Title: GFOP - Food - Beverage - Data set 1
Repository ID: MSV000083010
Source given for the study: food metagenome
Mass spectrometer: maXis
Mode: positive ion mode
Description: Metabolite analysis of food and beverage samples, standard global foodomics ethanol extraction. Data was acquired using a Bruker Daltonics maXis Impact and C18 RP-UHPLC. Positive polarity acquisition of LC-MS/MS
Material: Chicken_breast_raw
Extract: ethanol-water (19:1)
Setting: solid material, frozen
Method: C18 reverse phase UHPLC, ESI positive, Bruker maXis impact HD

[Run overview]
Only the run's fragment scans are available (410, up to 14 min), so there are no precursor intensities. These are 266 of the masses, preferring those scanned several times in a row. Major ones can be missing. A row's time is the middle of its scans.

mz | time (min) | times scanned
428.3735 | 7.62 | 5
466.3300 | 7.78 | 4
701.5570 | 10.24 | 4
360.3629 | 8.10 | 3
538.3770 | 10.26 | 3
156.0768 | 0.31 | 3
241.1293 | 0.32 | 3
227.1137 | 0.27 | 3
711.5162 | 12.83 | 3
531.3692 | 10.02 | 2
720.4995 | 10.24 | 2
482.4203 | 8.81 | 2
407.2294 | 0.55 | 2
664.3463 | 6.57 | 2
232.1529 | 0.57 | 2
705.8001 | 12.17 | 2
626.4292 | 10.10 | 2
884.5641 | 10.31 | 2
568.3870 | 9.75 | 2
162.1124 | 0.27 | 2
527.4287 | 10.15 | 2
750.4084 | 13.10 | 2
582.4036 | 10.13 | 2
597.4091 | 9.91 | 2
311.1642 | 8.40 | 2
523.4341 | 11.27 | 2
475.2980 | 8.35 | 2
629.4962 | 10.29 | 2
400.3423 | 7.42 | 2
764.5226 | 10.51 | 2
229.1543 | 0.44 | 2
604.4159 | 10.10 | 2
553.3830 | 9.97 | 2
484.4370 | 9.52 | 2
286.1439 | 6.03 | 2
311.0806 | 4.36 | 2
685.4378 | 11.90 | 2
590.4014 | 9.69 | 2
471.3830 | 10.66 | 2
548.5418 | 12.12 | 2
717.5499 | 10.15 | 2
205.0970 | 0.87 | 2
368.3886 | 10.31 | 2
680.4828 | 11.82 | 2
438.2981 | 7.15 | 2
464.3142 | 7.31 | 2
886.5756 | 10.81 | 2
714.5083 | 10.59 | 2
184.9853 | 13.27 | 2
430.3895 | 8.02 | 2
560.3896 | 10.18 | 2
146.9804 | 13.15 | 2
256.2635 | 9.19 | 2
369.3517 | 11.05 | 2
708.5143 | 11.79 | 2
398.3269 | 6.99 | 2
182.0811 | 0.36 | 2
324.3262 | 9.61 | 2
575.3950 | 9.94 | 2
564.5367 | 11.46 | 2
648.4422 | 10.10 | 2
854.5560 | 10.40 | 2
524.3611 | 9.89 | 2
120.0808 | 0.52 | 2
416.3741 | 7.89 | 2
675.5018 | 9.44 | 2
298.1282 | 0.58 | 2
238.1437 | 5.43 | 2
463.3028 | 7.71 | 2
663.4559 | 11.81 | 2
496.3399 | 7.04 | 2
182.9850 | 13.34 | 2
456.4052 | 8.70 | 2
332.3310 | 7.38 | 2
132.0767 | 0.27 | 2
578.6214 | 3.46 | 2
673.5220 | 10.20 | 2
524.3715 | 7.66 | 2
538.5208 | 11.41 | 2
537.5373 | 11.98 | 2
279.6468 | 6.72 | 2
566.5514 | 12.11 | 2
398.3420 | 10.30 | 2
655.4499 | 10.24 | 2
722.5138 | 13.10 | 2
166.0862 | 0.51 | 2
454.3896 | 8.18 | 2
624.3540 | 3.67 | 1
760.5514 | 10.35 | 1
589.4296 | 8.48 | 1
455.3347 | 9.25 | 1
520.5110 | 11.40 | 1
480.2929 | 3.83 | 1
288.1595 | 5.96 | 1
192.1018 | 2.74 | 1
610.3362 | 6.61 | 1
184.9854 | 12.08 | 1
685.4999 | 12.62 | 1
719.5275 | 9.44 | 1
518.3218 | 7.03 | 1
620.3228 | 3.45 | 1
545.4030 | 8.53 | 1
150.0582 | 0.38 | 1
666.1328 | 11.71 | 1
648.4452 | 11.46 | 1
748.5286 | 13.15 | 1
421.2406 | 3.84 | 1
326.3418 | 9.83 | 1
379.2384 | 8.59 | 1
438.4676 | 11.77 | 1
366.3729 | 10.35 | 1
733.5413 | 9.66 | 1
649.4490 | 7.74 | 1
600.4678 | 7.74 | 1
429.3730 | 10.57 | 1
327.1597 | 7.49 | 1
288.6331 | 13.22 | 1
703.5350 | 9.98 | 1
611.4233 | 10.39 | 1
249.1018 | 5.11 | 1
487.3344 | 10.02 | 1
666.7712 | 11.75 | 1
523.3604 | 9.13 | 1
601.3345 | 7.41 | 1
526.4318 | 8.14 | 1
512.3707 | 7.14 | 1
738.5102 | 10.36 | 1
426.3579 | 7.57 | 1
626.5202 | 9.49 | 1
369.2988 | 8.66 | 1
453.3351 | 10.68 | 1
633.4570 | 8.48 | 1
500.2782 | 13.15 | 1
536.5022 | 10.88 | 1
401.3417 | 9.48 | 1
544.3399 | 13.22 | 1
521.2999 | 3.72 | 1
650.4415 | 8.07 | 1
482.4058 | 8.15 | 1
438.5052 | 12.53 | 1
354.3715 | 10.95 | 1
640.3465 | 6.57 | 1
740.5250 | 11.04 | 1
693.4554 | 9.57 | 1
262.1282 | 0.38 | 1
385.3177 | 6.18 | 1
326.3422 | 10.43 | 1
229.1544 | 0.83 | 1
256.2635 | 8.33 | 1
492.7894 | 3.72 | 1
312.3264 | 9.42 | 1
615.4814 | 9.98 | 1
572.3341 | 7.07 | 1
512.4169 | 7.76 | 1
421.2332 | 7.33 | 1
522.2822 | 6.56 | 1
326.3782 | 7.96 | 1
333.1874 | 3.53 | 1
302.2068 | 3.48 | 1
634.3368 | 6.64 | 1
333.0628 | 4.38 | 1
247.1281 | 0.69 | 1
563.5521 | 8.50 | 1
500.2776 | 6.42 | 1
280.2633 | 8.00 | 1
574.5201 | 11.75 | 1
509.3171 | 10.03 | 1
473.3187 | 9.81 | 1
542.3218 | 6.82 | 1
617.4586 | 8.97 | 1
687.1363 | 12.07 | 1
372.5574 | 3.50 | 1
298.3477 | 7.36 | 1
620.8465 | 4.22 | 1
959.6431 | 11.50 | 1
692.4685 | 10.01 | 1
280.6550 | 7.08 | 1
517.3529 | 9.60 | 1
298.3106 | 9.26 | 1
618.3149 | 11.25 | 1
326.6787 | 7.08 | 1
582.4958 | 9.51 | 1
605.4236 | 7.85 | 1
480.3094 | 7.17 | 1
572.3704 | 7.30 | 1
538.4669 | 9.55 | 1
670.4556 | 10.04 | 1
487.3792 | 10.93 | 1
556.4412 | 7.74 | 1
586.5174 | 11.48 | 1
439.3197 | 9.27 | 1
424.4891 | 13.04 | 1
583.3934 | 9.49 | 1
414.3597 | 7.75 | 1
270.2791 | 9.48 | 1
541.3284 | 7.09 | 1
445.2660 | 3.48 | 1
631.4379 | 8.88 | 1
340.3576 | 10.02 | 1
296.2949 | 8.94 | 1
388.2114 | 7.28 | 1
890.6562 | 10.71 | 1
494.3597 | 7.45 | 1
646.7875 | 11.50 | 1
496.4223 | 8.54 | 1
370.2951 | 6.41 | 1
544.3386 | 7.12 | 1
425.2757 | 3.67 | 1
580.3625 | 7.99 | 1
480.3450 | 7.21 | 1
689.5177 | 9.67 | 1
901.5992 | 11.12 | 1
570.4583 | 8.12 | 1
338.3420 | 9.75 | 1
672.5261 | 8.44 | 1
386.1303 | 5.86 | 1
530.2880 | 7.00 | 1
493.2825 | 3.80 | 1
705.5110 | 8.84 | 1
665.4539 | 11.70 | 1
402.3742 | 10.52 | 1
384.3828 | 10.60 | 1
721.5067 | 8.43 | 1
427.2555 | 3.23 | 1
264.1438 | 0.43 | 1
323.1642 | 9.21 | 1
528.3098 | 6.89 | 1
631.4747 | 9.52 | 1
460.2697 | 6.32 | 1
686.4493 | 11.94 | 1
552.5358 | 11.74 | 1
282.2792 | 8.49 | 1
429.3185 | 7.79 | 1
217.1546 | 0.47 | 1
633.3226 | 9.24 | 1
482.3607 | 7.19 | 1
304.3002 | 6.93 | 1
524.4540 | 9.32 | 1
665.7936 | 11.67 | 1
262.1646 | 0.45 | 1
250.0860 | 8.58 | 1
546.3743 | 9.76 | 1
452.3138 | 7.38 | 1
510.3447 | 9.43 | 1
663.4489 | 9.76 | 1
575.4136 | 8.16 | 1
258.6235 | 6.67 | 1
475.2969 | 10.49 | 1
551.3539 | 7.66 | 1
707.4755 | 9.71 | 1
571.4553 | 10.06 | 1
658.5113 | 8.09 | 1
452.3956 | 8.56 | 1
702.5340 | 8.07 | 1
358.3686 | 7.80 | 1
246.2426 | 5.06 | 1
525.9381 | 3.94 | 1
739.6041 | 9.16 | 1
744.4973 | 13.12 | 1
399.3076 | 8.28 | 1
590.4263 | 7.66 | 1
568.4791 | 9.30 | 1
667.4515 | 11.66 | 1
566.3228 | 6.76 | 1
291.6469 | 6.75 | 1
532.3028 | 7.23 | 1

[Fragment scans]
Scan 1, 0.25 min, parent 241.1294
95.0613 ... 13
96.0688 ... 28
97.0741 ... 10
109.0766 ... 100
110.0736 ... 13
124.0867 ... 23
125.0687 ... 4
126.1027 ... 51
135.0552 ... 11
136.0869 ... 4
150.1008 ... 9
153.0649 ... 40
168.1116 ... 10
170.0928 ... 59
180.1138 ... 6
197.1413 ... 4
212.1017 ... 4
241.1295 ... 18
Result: Level 2: Anserine | C10H16N4O3 | [M+H]+ | Cn1cncc1CC(N=C(O)CCN)C(=O)O.
Peak formulas, by exact mass: m/z 241.1295 C10H17N4O3+ precursor; m/z 180.1138 C9H14N3O+ (loss of CH3NO2); m/z 170.0928 C7H12N3O2+ (loss of C3H5NO); m/z 136.0869 C7H10N3+; m/z 135.0552 C7H7N2O+; m/z 126.1027 C6H12N3+; m/z 124.0867 C6H10N3+; m/z 109.0766 C6H9N2+; m/z 95.0613 C5H7N2+ (piece *Cc1cncn1C)

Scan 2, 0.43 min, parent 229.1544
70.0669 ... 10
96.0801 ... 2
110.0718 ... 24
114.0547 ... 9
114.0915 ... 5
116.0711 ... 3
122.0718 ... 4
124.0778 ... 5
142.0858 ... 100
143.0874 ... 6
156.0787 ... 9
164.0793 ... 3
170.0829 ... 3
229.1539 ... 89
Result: Likely Tmap, CC(C(=O)N1CCCC1C(=O)[O-])[N+](C)(C)C (C11H21N2O3, [M]+).
Peak formulas, by exact mass: m/z 229.1539 C11H21N2O3+ precursor; m/z 142.0858 C7H12NO2+ (loss of C4H9NO); m/z 114.0915 C6H12NO+; m/z 114.0547 C5H8NO2+
Ranked candidates for C11H20N2O3 [M]+: Tmap, CC(C(=O)N1CCCC1C(=O)[O-])[N+](C)(C)C, p=77%; other, p=23%

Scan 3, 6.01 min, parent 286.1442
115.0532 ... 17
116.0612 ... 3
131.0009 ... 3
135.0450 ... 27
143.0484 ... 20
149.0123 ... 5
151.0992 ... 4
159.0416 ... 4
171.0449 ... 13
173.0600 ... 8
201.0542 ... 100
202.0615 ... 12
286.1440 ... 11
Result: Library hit: Piperine; C17H19NO3; [M+H]+; O=C(C=CC=Cc1ccc2c(c1)OCO2)N1CCCCC1.
Peak formulas, by exact mass: m/z 286.1440 C17H20NO3+ precursor; m/z 201.0542 C12H9O3+ (piece *C(=O)C=CC=Cc1ccc2c(c1)OCO2); m/z 173.0600 C11H9O2+ (piece *C=CC=Cc1ccc2c(c1)OCO2); m/z 171.0449 C11H7O2+; m/z 143.0484 C10H7O+; m/z 135.0450 C8H7O2+

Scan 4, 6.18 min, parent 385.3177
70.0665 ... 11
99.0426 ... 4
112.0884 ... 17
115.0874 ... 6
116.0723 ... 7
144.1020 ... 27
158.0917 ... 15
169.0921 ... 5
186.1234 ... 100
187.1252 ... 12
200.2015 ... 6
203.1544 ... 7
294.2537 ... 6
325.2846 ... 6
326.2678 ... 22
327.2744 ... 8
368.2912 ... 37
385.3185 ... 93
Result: Likely Ethyl lauroyl arginate, CCCCCCCCCCCC(=O)NC(CCCN=C(N)N)C(=O)OCC or a close isomer (C20H40N4O3, [M+H]+). Class: Carboxylic acids and derivatives.
Peak formulas, by exact mass: m/z 385.3185 C20H41N4O3+ precursor; m/z 368.2912 C20H38N3O3+ (loss of NH3); m/z 327.2744 C17H35N4O2+ (loss of C3H6O); m/z 325.2846 C19H37N2O2+ (loss of CH4N2O); m/z 294.2537 C17H32N3O+ (loss of C3H9NO2); m/z 203.1544 C13H19N2+; m/z 200.2015 C12H26NO+; m/z 186.1234 C8H16N3O2+; m/z 158.0917 C6H12N3O2+; m/z 144.1020 C7H14NO2+; m/z 115.0874 C5H11N2O+

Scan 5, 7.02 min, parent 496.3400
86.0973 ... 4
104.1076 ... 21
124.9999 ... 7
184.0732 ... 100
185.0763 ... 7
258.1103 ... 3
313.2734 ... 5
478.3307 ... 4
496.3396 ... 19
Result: lysophosphatidylcholine; LPC 16:0; C24H50NO7P; [M+H]+.
Peak formulas, by exact mass: m/z 496.3396 C24H51NO7P+ precursor; m/z 478.3307 C24H49NO6P+ (loss of H2O); m/z 313.2734 C19H37O3+; m/z 184.0732 C5H15NO4P+; m/z 124.9999 C2H6O4P+; m/z 104.1076 C5H14NO+; m/z 86.0973 C5H12N+

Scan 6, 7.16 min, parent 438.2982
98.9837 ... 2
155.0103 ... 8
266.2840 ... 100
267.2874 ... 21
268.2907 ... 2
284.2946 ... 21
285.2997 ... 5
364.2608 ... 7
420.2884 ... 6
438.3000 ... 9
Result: Lipid LPE O-16:1 (C21H44NO6P, [M+H]+), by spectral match.
Peak formulas, by exact mass: m/z 438.3000 C21H45NO6P+ precursor; m/z 420.2884 C21H43NO5P+ (loss of H2O); m/z 364.2608 C18H39NO4P+ (loss of C3H6O2); m/z 284.2946 C18H38NO+; m/z 266.2840 C18H36N+; m/z 155.0103 C3H8O5P+; m/z 98.9837 H4O4P+

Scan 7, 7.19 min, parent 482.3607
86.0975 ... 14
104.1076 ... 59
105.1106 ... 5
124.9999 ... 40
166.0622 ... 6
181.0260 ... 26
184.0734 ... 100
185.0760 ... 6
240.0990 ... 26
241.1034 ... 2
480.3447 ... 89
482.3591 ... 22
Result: Tentative: LPC O-16:0 (C24H52NO6P, [M+H]+).
Peak formulas, by exact mass: m/z 482.3591 C24H53NO6P+ precursor; m/z 240.0990 C8H19NO5P+; m/z 184.0734 C5H15NO4P+; m/z 181.0260 C5H10O5P+; m/z 124.9999 C2H6O4P+; m/z 104.1076 C5H14NO+

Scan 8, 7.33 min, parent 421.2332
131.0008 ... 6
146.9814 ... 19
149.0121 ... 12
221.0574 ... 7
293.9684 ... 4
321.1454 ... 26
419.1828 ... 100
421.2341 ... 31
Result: Likely Tri(butoxyethyl)phosphate, CCCCOCCOP(=O)(OCCOCCCC)OCCOCCCC (C18H39O7P, [M+Na]+).

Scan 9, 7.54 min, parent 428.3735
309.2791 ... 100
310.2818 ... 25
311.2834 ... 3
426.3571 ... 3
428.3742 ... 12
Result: [M]+ of C25H50NO4; a weak lead is CCCCCCCCC=CCCCCCCCC(=O)OCC[N+](C)(CCO)CCO or something close to it.
Peak formulas, by exact mass: m/z 428.3742 C25H50NO4+ precursor; m/z 309.2791 C20H37O2+

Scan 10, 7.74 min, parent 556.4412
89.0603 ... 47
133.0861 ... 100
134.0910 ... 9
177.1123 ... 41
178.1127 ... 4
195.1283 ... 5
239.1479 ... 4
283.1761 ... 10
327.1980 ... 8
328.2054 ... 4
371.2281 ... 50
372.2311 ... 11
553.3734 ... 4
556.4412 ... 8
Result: Likely Octaethylene glycol monododecyl ether, CCCCCCCCCCCCOCCOCCOCCOCCOCCOCCOCCOCCO or a close isomer (C28H58O9, [M+NH4]+). Class: Organooxygen compounds.
Peak formulas, by exact mass: m/z 556.4412 C28H62NO9+ precursor; m/z 371.2281 C16H35O9+; m/z 283.1761 C12H27O7+; m/z 177.1123 C8H17O4+; m/z 133.0861 C6H13O3+; m/z 89.0603 C4H9O2+

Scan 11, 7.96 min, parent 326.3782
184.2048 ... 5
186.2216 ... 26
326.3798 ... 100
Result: Likely Didecyl-dimethylammonium, CCCCCCCCCC[N+](C)(C)CCCCCCCCCC or a close isomer (C22H48N, [M]+). Class: Organonitrogen compounds. This scan alone may not settle the call.
Peak formulas, by exact mass: m/z 326.3798 C22H48N+ precursor; m/z 186.2216 C12H28N+

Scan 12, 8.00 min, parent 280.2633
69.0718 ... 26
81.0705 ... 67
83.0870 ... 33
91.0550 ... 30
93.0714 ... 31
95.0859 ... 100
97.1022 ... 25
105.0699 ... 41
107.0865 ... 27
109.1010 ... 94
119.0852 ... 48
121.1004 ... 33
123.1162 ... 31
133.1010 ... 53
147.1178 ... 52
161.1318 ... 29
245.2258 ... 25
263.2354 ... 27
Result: A weak lead: FA 18:2 amide, C18H33NO, [M+H]+.
Peak formulas, by exact mass: m/z 245.2258 C18H29+ (loss of H2O + NH3); m/z 147.1178 C11H15+; m/z 133.1010 C10H13+; m/z 123.1162 C9H15+; m/z 121.1004 C9H13+; m/z 119.0852 C9H11+; m/z 109.1010 C8H13+; m/z 107.0865 C8H11+; m/z 105.0699 C8H9+; m/z 97.1022 C7H13+; m/z 95.0859 C7H11+; m/z 91.0550 C7H7+; m/z 81.0705 C6H9+

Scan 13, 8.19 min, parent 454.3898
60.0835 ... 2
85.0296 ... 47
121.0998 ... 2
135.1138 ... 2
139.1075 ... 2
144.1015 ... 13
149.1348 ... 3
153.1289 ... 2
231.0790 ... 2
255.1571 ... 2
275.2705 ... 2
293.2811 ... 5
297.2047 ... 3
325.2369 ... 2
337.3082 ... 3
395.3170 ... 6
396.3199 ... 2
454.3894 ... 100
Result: CAR 20:1, C27H51NO4, [M+H]+; acylcarnitine by its class-specific fragments. The chain is known only by its carbons and double bonds.
Peak formulas, by exact mass: m/z 454.3894 C27H52NO4+ precursor; m/z 395.3170 C24H43O4+ (loss of C3H9N); m/z 325.2369 C19H33O4+; m/z 144.1015 C7H14NO2+

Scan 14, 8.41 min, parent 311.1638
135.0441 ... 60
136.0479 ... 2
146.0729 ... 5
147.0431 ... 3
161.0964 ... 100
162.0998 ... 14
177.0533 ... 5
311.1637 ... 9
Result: [M+H]+ of Avobenzone (C20H22O3); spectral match. COc1ccc(C(=O)CC(=O)c2ccc(C(C)(C)C)cc2)cc1.
Peak formulas, by exact mass: m/z 311.1637 C20H23O3+ precursor; m/z 161.0964 C11H13O+ (piece *C(=O)c1ccc(C(C)(C)C)cc1); m/z 135.0441 C8H7O2+ methylenedioxybenzyl or methoxybenzoyl

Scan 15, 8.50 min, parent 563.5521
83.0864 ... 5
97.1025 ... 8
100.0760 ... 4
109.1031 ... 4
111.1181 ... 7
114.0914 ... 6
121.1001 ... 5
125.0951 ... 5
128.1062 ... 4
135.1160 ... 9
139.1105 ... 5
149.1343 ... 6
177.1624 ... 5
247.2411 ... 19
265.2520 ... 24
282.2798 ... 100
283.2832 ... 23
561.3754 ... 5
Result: A weak lead: FA 18:1 amide, C18H35NO, [2M+H]+. This ion alone may not settle the call.
Peak formulas, by exact mass: m/z 282.2798 C18H36NO+; m/z 265.2520 C18H33O+; m/z 247.2411 C18H31+; m/z 128.1062 C7H14NO+; m/z 114.0914 C6H12NO+; m/z 100.0760 C5H10NO+; m/z 83.0864 C6H11+

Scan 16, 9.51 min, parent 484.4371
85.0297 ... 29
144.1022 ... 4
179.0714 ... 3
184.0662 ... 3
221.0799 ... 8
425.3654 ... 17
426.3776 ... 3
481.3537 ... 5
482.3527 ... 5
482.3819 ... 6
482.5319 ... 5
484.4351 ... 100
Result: CAR 22:0, C29H57NO4, [M+H]+; acylcarnitine by its class-specific fragments.
Peak formulas, by exact mass: m/z 484.4351 C29H58NO4+ precursor; m/z 425.3654 C26H49O4+ (loss of C3H9N); m/z 144.1022 C7H14NO2+

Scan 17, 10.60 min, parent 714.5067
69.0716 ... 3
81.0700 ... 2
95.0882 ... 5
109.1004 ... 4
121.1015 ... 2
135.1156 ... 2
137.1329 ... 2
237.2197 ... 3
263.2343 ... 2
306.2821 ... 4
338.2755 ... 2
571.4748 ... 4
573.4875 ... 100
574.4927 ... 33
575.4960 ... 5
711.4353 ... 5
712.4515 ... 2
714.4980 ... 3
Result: Level 3: PE 34:3 | C39H72NO8P | [M+H]+. Only the total of carbons and double bonds is known.
Peak formulas, by exact mass: m/z 573.4875 C37H65O4+; m/z 571.4748 C37H63O4+

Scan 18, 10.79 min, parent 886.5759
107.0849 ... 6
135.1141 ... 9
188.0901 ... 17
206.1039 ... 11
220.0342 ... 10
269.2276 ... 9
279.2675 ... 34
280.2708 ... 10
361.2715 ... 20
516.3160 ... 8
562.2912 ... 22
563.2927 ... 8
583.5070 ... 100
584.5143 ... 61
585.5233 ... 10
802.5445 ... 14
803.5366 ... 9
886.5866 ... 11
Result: [M+H]+ of C47H84NO12P; a weak lead is CCCCCC=CCC=CCC=CCC=CCCCC(=O)OC(COC=CCCCCCCCCCCCCCC)COP(=O)(O)OCCNCC1(O)OCC(O)C(O)C1O or something close to it.
Peak formulas, by exact mass: m/z 886.5866 C47H85NO12P+ precursor; m/z 585.5233 C39H69O3+; m/z 584.5143 C35H71NO3P+; m/z 583.5070 C39H67O3+; m/z 562.2912 C27H47O10P+•; m/z 516.3160 C26H46NO9+; m/z 279.2675 C19H35O+; m/z 269.2276 C20H29+; m/z 107.0849 C8H11+

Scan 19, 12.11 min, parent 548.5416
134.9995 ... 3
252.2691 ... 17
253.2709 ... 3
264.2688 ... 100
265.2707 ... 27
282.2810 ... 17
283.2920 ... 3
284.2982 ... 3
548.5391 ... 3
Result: Lipid: Cer 18:1;O2/18:0 (C36H71NO3, [M+H-H2O]+). Double-bond positions are not determined.
Peak formulas, by exact mass: m/z 548.5391 C36H70NO2+ precursor; m/z 282.2810 C18H36NO+; m/z 264.2688 C18H34N+; m/z 252.2691 C17H34N+

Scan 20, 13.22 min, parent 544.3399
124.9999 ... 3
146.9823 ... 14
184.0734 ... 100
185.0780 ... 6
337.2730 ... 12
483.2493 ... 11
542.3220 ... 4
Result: Likely the lipid LPC 20:4 (C28H50NO7P, [M+H]+).
Peak formulas, by exact mass: m/z 337.2730 C21H37O3+; m/z 184.0734 C5H15NO4P+

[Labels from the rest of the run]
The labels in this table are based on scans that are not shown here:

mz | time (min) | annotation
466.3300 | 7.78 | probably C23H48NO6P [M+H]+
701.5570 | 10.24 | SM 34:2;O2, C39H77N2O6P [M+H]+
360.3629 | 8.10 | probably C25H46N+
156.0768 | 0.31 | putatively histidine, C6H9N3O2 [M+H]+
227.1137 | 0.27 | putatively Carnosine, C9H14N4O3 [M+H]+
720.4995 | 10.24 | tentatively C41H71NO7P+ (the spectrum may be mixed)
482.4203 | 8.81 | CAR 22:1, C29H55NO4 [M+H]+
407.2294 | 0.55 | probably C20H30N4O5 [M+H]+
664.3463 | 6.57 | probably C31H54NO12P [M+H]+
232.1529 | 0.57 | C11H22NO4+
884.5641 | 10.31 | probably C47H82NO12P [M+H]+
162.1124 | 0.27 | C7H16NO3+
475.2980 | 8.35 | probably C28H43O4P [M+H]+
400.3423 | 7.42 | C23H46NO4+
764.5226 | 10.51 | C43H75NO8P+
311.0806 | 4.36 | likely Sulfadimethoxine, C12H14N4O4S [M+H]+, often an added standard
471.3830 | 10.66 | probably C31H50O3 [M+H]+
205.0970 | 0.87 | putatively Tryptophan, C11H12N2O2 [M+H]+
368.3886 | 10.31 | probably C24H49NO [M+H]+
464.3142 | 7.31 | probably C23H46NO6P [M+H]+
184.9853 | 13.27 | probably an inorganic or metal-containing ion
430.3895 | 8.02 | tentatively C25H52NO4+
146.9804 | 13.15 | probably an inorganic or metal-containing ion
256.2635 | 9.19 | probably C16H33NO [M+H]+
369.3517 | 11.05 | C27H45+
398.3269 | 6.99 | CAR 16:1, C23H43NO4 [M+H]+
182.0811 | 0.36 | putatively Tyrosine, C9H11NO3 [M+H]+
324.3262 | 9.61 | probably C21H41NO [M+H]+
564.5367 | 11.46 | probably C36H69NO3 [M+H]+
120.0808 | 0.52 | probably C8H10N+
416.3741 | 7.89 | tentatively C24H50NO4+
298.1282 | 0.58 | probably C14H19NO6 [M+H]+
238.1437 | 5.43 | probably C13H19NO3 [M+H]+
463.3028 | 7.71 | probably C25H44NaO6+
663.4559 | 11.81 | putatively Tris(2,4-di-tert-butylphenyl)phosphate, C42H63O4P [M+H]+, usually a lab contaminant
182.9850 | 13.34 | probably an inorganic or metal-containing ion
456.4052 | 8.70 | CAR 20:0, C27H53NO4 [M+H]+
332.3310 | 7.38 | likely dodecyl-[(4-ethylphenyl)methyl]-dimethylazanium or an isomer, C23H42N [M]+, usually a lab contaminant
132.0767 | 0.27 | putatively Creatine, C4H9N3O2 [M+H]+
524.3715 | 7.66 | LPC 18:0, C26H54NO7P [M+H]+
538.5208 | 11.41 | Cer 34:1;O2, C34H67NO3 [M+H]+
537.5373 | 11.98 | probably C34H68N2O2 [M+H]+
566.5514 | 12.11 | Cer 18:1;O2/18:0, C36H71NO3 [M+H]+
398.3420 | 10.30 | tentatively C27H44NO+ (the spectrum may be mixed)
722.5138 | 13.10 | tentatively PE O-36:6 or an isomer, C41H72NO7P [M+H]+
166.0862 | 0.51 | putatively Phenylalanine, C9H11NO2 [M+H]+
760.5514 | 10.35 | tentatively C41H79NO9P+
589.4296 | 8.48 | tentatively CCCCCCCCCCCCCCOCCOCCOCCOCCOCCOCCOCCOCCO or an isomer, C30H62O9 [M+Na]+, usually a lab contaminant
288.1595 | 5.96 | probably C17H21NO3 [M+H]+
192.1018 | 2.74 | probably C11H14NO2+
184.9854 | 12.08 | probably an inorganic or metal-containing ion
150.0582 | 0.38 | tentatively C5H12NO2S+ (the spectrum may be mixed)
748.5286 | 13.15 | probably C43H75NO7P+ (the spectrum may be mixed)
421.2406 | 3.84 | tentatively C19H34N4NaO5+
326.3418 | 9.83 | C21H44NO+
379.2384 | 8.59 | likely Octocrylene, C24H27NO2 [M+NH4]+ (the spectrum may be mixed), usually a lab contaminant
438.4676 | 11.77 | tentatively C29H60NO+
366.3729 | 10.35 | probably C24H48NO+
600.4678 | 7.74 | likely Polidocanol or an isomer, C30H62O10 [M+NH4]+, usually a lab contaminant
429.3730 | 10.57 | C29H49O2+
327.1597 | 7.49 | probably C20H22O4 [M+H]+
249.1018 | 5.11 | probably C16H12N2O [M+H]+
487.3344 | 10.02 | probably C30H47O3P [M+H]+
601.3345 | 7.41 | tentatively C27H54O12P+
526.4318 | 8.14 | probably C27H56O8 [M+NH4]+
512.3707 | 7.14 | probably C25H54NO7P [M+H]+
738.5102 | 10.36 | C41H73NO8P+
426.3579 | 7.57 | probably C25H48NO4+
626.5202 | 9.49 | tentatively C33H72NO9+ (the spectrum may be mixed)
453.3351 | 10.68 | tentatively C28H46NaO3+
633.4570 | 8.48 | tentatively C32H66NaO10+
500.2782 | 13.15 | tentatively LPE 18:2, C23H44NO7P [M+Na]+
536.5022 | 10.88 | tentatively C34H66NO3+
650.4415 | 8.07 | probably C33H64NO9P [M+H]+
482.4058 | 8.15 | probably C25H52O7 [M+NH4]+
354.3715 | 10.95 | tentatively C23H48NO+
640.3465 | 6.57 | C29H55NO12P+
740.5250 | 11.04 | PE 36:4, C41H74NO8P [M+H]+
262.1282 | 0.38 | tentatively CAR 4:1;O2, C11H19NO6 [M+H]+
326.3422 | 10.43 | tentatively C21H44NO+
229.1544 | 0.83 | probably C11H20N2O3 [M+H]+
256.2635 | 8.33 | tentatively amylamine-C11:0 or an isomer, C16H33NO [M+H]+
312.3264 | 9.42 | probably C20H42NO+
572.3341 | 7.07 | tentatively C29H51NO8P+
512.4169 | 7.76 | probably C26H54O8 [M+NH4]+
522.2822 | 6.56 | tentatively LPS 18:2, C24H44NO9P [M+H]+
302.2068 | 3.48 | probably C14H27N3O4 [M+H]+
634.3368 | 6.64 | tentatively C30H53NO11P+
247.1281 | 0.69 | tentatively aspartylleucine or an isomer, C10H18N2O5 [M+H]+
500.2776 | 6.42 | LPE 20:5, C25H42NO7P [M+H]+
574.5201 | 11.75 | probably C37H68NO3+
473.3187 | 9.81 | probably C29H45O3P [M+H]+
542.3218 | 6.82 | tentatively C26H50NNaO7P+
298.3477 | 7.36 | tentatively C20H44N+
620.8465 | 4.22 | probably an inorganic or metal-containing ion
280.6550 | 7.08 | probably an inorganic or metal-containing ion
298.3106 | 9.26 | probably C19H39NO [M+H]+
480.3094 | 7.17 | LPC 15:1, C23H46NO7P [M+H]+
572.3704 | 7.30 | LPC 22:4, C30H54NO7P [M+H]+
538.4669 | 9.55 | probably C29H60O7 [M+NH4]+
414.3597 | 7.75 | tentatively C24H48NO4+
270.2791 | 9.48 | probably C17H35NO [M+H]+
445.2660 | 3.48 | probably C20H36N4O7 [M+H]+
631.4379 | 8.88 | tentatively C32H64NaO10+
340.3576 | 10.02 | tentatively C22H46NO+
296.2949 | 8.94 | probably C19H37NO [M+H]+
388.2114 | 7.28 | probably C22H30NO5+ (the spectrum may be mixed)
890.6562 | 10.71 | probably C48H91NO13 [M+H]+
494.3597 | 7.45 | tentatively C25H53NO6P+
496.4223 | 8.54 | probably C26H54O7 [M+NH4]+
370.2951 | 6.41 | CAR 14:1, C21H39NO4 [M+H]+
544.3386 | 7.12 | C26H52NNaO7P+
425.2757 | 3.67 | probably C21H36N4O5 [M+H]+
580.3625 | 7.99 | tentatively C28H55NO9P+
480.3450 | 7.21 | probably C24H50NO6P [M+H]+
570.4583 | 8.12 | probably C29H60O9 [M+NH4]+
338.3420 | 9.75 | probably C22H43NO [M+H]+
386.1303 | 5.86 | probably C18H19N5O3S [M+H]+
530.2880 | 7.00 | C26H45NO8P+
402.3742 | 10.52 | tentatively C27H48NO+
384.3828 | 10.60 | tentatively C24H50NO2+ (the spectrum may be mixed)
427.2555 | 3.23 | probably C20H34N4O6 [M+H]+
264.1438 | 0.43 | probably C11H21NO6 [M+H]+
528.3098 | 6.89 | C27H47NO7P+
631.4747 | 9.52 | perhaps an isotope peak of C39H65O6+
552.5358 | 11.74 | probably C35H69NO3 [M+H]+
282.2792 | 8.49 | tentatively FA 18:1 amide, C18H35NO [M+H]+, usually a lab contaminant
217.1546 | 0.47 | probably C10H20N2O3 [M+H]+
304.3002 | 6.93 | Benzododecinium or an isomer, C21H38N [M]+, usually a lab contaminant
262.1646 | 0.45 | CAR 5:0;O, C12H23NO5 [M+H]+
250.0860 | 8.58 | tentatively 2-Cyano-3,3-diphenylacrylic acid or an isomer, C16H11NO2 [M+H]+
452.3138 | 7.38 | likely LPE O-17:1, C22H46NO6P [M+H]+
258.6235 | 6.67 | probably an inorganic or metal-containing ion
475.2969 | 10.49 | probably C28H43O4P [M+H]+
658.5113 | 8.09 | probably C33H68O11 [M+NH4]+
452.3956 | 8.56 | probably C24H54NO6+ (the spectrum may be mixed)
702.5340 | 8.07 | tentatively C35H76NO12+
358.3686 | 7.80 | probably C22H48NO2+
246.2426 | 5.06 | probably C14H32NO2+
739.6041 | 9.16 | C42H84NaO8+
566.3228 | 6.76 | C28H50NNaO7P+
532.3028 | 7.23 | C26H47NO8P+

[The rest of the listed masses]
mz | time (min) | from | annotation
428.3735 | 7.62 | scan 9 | tentatively CCCCCCCCC=CCCCCCCCC(=O)OCC[N+](C)(CCO)CCO or an isomer, C25H50NO4 [M]+, usually a lab contaminant
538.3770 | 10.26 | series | likely an ethoxylated polymer, in a series with steps of C2H4O
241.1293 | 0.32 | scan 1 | putatively Anserine, C10H16N4O3 [M+H]+
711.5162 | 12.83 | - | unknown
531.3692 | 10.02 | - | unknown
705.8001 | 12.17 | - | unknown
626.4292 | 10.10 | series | likely an ethoxylated polymer, in a series with steps of C2H4O
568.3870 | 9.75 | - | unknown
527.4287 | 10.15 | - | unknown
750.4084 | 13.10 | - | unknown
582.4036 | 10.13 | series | likely an ethoxylated polymer, in a series with steps of C2H4O
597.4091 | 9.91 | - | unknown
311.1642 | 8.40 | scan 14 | putatively Avobenzone, C20H22O3 [M+H]+
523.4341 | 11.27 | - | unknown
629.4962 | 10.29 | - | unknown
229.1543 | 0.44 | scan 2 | likely Tmap, C11H21N2O3 [M]+
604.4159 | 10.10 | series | likely an ethoxylated polymer, in a series with steps of C2H4O
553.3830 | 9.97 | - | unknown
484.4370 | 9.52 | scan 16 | CAR 22:0, C29H57NO4 [M+H]+
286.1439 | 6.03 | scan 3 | putatively Piperine, C17H19NO3 [M+H]+
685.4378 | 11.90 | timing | probably [M+Na]+ of the molecule that gives 663.4559 (putatively Tris(2,4-di-tert-butylphenyl)phosphate), usually a lab contaminant
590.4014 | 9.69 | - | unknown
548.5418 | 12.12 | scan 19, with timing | probably [M+H-H2O]+ of the molecule that gives 566.5514 (Cer 18:1;O2/18:0)
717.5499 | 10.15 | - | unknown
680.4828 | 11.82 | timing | probably [M+NH4]+ of the molecule that gives 663.4559 (putatively Tris(2,4-di-tert-butylphenyl)phosphate), usually a lab contaminant
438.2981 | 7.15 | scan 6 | putatively LPE O-16:1, C21H44NO6P [M+H]+
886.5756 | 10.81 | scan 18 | tentatively CCCCCC=CCC=CCC=CCC=CCCCC(=O)OC(COC=CCCCCCCCCCCCCCC)COP(=O)(O)OCCNCC1(O)OCC(O)C(O)C1O or an isomer, C47H84NO12P [M+H]+
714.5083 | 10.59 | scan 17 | PE 34:3, C39H72NO8P [M+H]+
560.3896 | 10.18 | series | likely an ethoxylated polymer, in a series with steps of C2H4O
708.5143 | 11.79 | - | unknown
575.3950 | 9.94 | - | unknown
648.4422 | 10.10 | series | likely an ethoxylated polymer, in a series with steps of C2H4O
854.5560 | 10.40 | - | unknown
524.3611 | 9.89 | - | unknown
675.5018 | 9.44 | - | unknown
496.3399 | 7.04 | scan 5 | LPC 16:0, C24H50NO7P [M+H]+
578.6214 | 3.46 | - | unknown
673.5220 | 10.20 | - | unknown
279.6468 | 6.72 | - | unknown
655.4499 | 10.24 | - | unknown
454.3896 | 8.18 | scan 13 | CAR 20:1, C27H51NO4 [M+H]+
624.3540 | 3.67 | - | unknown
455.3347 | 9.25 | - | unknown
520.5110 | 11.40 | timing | probably [M+H-H2O]+ of the molecule that gives 538.5208 (Cer 34:1;O2)
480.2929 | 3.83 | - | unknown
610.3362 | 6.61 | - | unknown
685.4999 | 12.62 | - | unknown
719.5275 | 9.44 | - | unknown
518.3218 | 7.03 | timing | probably [M+Na]+ of the molecule that gives 496.3399 (LPC 16:0)
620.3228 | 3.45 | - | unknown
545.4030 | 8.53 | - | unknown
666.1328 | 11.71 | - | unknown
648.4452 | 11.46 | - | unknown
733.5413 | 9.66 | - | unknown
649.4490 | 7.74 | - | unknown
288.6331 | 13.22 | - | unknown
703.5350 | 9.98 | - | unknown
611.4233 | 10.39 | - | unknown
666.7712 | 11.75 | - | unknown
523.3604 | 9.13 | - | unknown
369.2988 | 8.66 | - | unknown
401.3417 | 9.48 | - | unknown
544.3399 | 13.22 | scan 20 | likely LPC 20:4, C28H50NO7P [M+H]+
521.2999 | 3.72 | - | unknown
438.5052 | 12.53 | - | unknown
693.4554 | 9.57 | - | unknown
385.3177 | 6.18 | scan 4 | likely Ethyl lauroyl arginate or an isomer, C20H40N4O3 [M+H]+
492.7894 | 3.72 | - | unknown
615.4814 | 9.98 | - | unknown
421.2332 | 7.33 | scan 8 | likely Tri(butoxyethyl)phosphate, C18H39O7P [M+Na]+, usually a lab contaminant
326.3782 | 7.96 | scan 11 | likely Didecyl-dimethylammonium or an isomer, C22H48N [M]+, usually a lab contaminant
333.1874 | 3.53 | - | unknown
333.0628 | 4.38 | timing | probably [M+Na]+ of the molecule that gives 311.0806 (likely Sulfadimethoxine), often an added standard
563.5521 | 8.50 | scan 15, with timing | probably [2M+H]+ of the molecule that gives 282.2792 (tentatively FA 18:1 amide), usually a lab contaminant
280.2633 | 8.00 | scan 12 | tentatively FA 18:2 amide, C18H33NO [M+H]+
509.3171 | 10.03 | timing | probably [M+Na]+ of the molecule that gives 487.3344 (C30H47O3P)
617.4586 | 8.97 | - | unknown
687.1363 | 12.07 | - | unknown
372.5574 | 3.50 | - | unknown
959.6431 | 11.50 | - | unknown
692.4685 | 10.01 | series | likely an ethoxylated polymer, in a series with steps of C2H4O
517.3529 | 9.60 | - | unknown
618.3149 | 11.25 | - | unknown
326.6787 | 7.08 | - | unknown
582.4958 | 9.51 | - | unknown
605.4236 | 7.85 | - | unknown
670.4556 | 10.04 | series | likely an ethoxylated polymer, in a series with steps of C2H4O
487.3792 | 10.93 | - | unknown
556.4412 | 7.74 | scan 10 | likely Octaethylene glycol monododecyl ether or an isomer, C28H58O9 [M+NH4]+, usually a lab contaminant
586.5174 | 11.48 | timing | probably [M+Na]+ of the molecule that gives 564.5367 (C36H69NO3)
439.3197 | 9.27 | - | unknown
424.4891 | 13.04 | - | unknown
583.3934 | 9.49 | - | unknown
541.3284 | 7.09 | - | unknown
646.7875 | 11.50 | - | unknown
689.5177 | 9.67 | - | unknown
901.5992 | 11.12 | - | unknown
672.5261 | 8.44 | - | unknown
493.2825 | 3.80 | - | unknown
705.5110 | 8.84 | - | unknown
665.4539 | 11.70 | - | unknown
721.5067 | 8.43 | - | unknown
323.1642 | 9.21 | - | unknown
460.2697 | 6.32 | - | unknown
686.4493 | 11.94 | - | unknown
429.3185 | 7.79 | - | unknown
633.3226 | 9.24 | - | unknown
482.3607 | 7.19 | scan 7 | tentatively LPC O-16:0 or an isomer, C24H52NO6P [M+H]+
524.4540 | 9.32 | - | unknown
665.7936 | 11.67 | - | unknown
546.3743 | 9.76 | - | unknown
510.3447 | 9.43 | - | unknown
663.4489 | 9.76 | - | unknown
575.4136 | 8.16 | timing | probably [M+Na]+ of the molecule that gives 570.4583 (C29H60O9)
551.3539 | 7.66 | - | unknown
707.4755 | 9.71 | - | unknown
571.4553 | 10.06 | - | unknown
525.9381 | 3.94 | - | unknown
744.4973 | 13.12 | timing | probably [M+Na]+ of the molecule that gives 722.5138 (tentatively PE O-36:6 or an isomer)
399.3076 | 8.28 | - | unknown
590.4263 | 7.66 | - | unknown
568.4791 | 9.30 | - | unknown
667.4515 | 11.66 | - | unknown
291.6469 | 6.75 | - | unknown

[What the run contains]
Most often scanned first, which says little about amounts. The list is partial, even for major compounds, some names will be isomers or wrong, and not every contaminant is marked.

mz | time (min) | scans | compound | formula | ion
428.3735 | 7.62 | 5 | tentatively CCCCCCCCC=CCCCCCCCC(=O)OCC[N+](C)(CCO)CCO or an isomer, usually a lab contaminant | C25H50NO4 | [M]+
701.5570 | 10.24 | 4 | SM 34:2;O2 | C39H77N2O6P | [M+H]+
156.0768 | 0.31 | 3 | putatively histidine | C6H9N3O2 | [M+H]+
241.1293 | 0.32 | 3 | putatively Anserine | C10H16N4O3 | [M+H]+
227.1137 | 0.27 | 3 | putatively Carnosine | C9H14N4O3 | [M+H]+
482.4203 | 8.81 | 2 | CAR 22:1 | C29H55NO4 | [M+H]+
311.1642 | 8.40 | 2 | putatively Avobenzone | C20H22O3 | [M+H]+
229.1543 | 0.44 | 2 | likely Tmap | C11H21N2O3 | [M]+
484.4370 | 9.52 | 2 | CAR 22:0 | C29H57NO4 | [M+H]+
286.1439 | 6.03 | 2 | putatively Piperine | C17H19NO3 | [M+H]+
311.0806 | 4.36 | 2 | likely Sulfadimethoxine, often an added standard | C12H14N4O4S | [M+H]+
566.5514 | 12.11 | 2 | Cer 18:1;O2/18:0 | C36H71NO3 | [M+H]+
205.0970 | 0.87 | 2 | putatively Tryptophan | C11H12N2O2 | [M+H]+
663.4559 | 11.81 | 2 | putatively Tris(2,4-di-tert-butylphenyl)phosphate, usually a lab contaminant | C42H63O4P | [M+H]+
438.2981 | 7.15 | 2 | putatively LPE O-16:1 | C21H44NO6P | [M+H]+
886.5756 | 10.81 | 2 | tentatively CCCCCC=CCC=CCC=CCC=CCCCC(=O)OC(COC=CCCCCCCCCCCCCCC)COP(=O)(O)OCCNCC1(O)OCC(O)C(O)C1O or an isomer | C47H84NO12P | [M+H]+
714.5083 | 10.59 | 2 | PE 34:3 | C39H72NO8P | [M+H]+
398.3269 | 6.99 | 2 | CAR 16:1 | C23H43NO4 | [M+H]+
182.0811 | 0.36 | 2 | putatively Tyrosine | C9H11NO3 | [M+H]+
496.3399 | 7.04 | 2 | LPC 16:0 | C24H50NO7P | [M+H]+
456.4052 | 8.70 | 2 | CAR 20:0 | C27H53NO4 | [M+H]+
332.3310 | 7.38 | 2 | likely dodecyl-[(4-ethylphenyl)methyl]-dimethylazanium or an isomer, usually a lab contaminant | C23H42N | [M]+
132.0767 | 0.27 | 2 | putatively Creatine | C4H9N3O2 | [M+H]+
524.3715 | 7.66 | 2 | LPC 18:0 | C26H54NO7P | [M+H]+
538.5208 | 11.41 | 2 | Cer 34:1;O2 | C34H67NO3 | [M+H]+
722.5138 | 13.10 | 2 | tentatively PE O-36:6 or an isomer | C41H72NO7P | [M+H]+
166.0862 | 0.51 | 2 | putatively Phenylalanine | C9H11NO2 | [M+H]+
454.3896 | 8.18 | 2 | CAR 20:1 | C27H51NO4 | [M+H]+
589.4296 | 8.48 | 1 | tentatively CCCCCCCCCCCCCCOCCOCCOCCOCCOCCOCCOCCOCCO or an isomer, usually a lab contaminant | C30H62O9 | [M+Na]+
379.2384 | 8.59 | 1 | likely Octocrylene (the spectrum may be mixed), usually a lab contaminant | C24H27NO2 | [M+NH4]+
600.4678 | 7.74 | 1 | likely Polidocanol or an isomer, usually a lab contaminant | C30H62O10 | [M+NH4]+
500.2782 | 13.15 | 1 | tentatively LPE 18:2 | C23H44NO7P | [M+Na]+
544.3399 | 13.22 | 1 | likely LPC 20:4 | C28H50NO7P | [M+H]+
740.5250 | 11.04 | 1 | PE 36:4 | C41H74NO8P | [M+H]+
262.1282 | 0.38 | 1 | tentatively CAR 4:1;O2 | C11H19NO6 | [M+H]+
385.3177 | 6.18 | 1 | likely Ethyl lauroyl arginate or an isomer | C20H40N4O3 | [M+H]+
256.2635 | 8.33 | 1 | tentatively amylamine-C11:0 or an isomer | C16H33NO | [M+H]+
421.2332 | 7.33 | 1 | likely Tri(butoxyethyl)phosphate, usually a lab contaminant | C18H39O7P | [M+Na]+
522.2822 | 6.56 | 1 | tentatively LPS 18:2 | C24H44NO9P | [M+H]+
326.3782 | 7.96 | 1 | likely Didecyl-dimethylammonium or an isomer, usually a lab contaminant | C22H48N | [M]+
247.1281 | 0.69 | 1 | tentatively aspartylleucine or an isomer | C10H18N2O5 | [M+H]+
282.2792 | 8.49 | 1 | tentatively FA 18:1 amide, usually a lab contaminant | C18H35NO | [M+H]+
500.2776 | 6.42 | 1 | LPE 20:5 | C25H42NO7P | [M+H]+
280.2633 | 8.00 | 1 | tentatively FA 18:2 amide | C18H33NO | [M+H]+
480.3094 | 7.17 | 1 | LPC 15:1 | C23H46NO7P | [M+H]+
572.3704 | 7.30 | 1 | LPC 22:4 | C30H54NO7P | [M+H]+
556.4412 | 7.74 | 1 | likely Octaethylene glycol monododecyl ether or an isomer, usually a lab contaminant | C28H58O9 | [M+NH4]+
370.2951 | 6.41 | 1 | CAR 14:1 | C21H39NO4 | [M+H]+
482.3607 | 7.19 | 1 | tentatively LPC O-16:0 or an isomer | C24H52NO6P | [M+H]+
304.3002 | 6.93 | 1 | Benzododecinium or an isomer, usually a lab contaminant | C21H38N | [M]+
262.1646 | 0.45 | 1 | CAR 5:0;O | C12H23NO5 | [M+H]+
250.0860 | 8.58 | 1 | tentatively 2-Cyano-3,3-diphenylacrylic acid or an isomer | C16H11NO2 | [M+H]+
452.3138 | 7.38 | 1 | likely LPE O-17:1 | C22H46NO6P | [M+H]+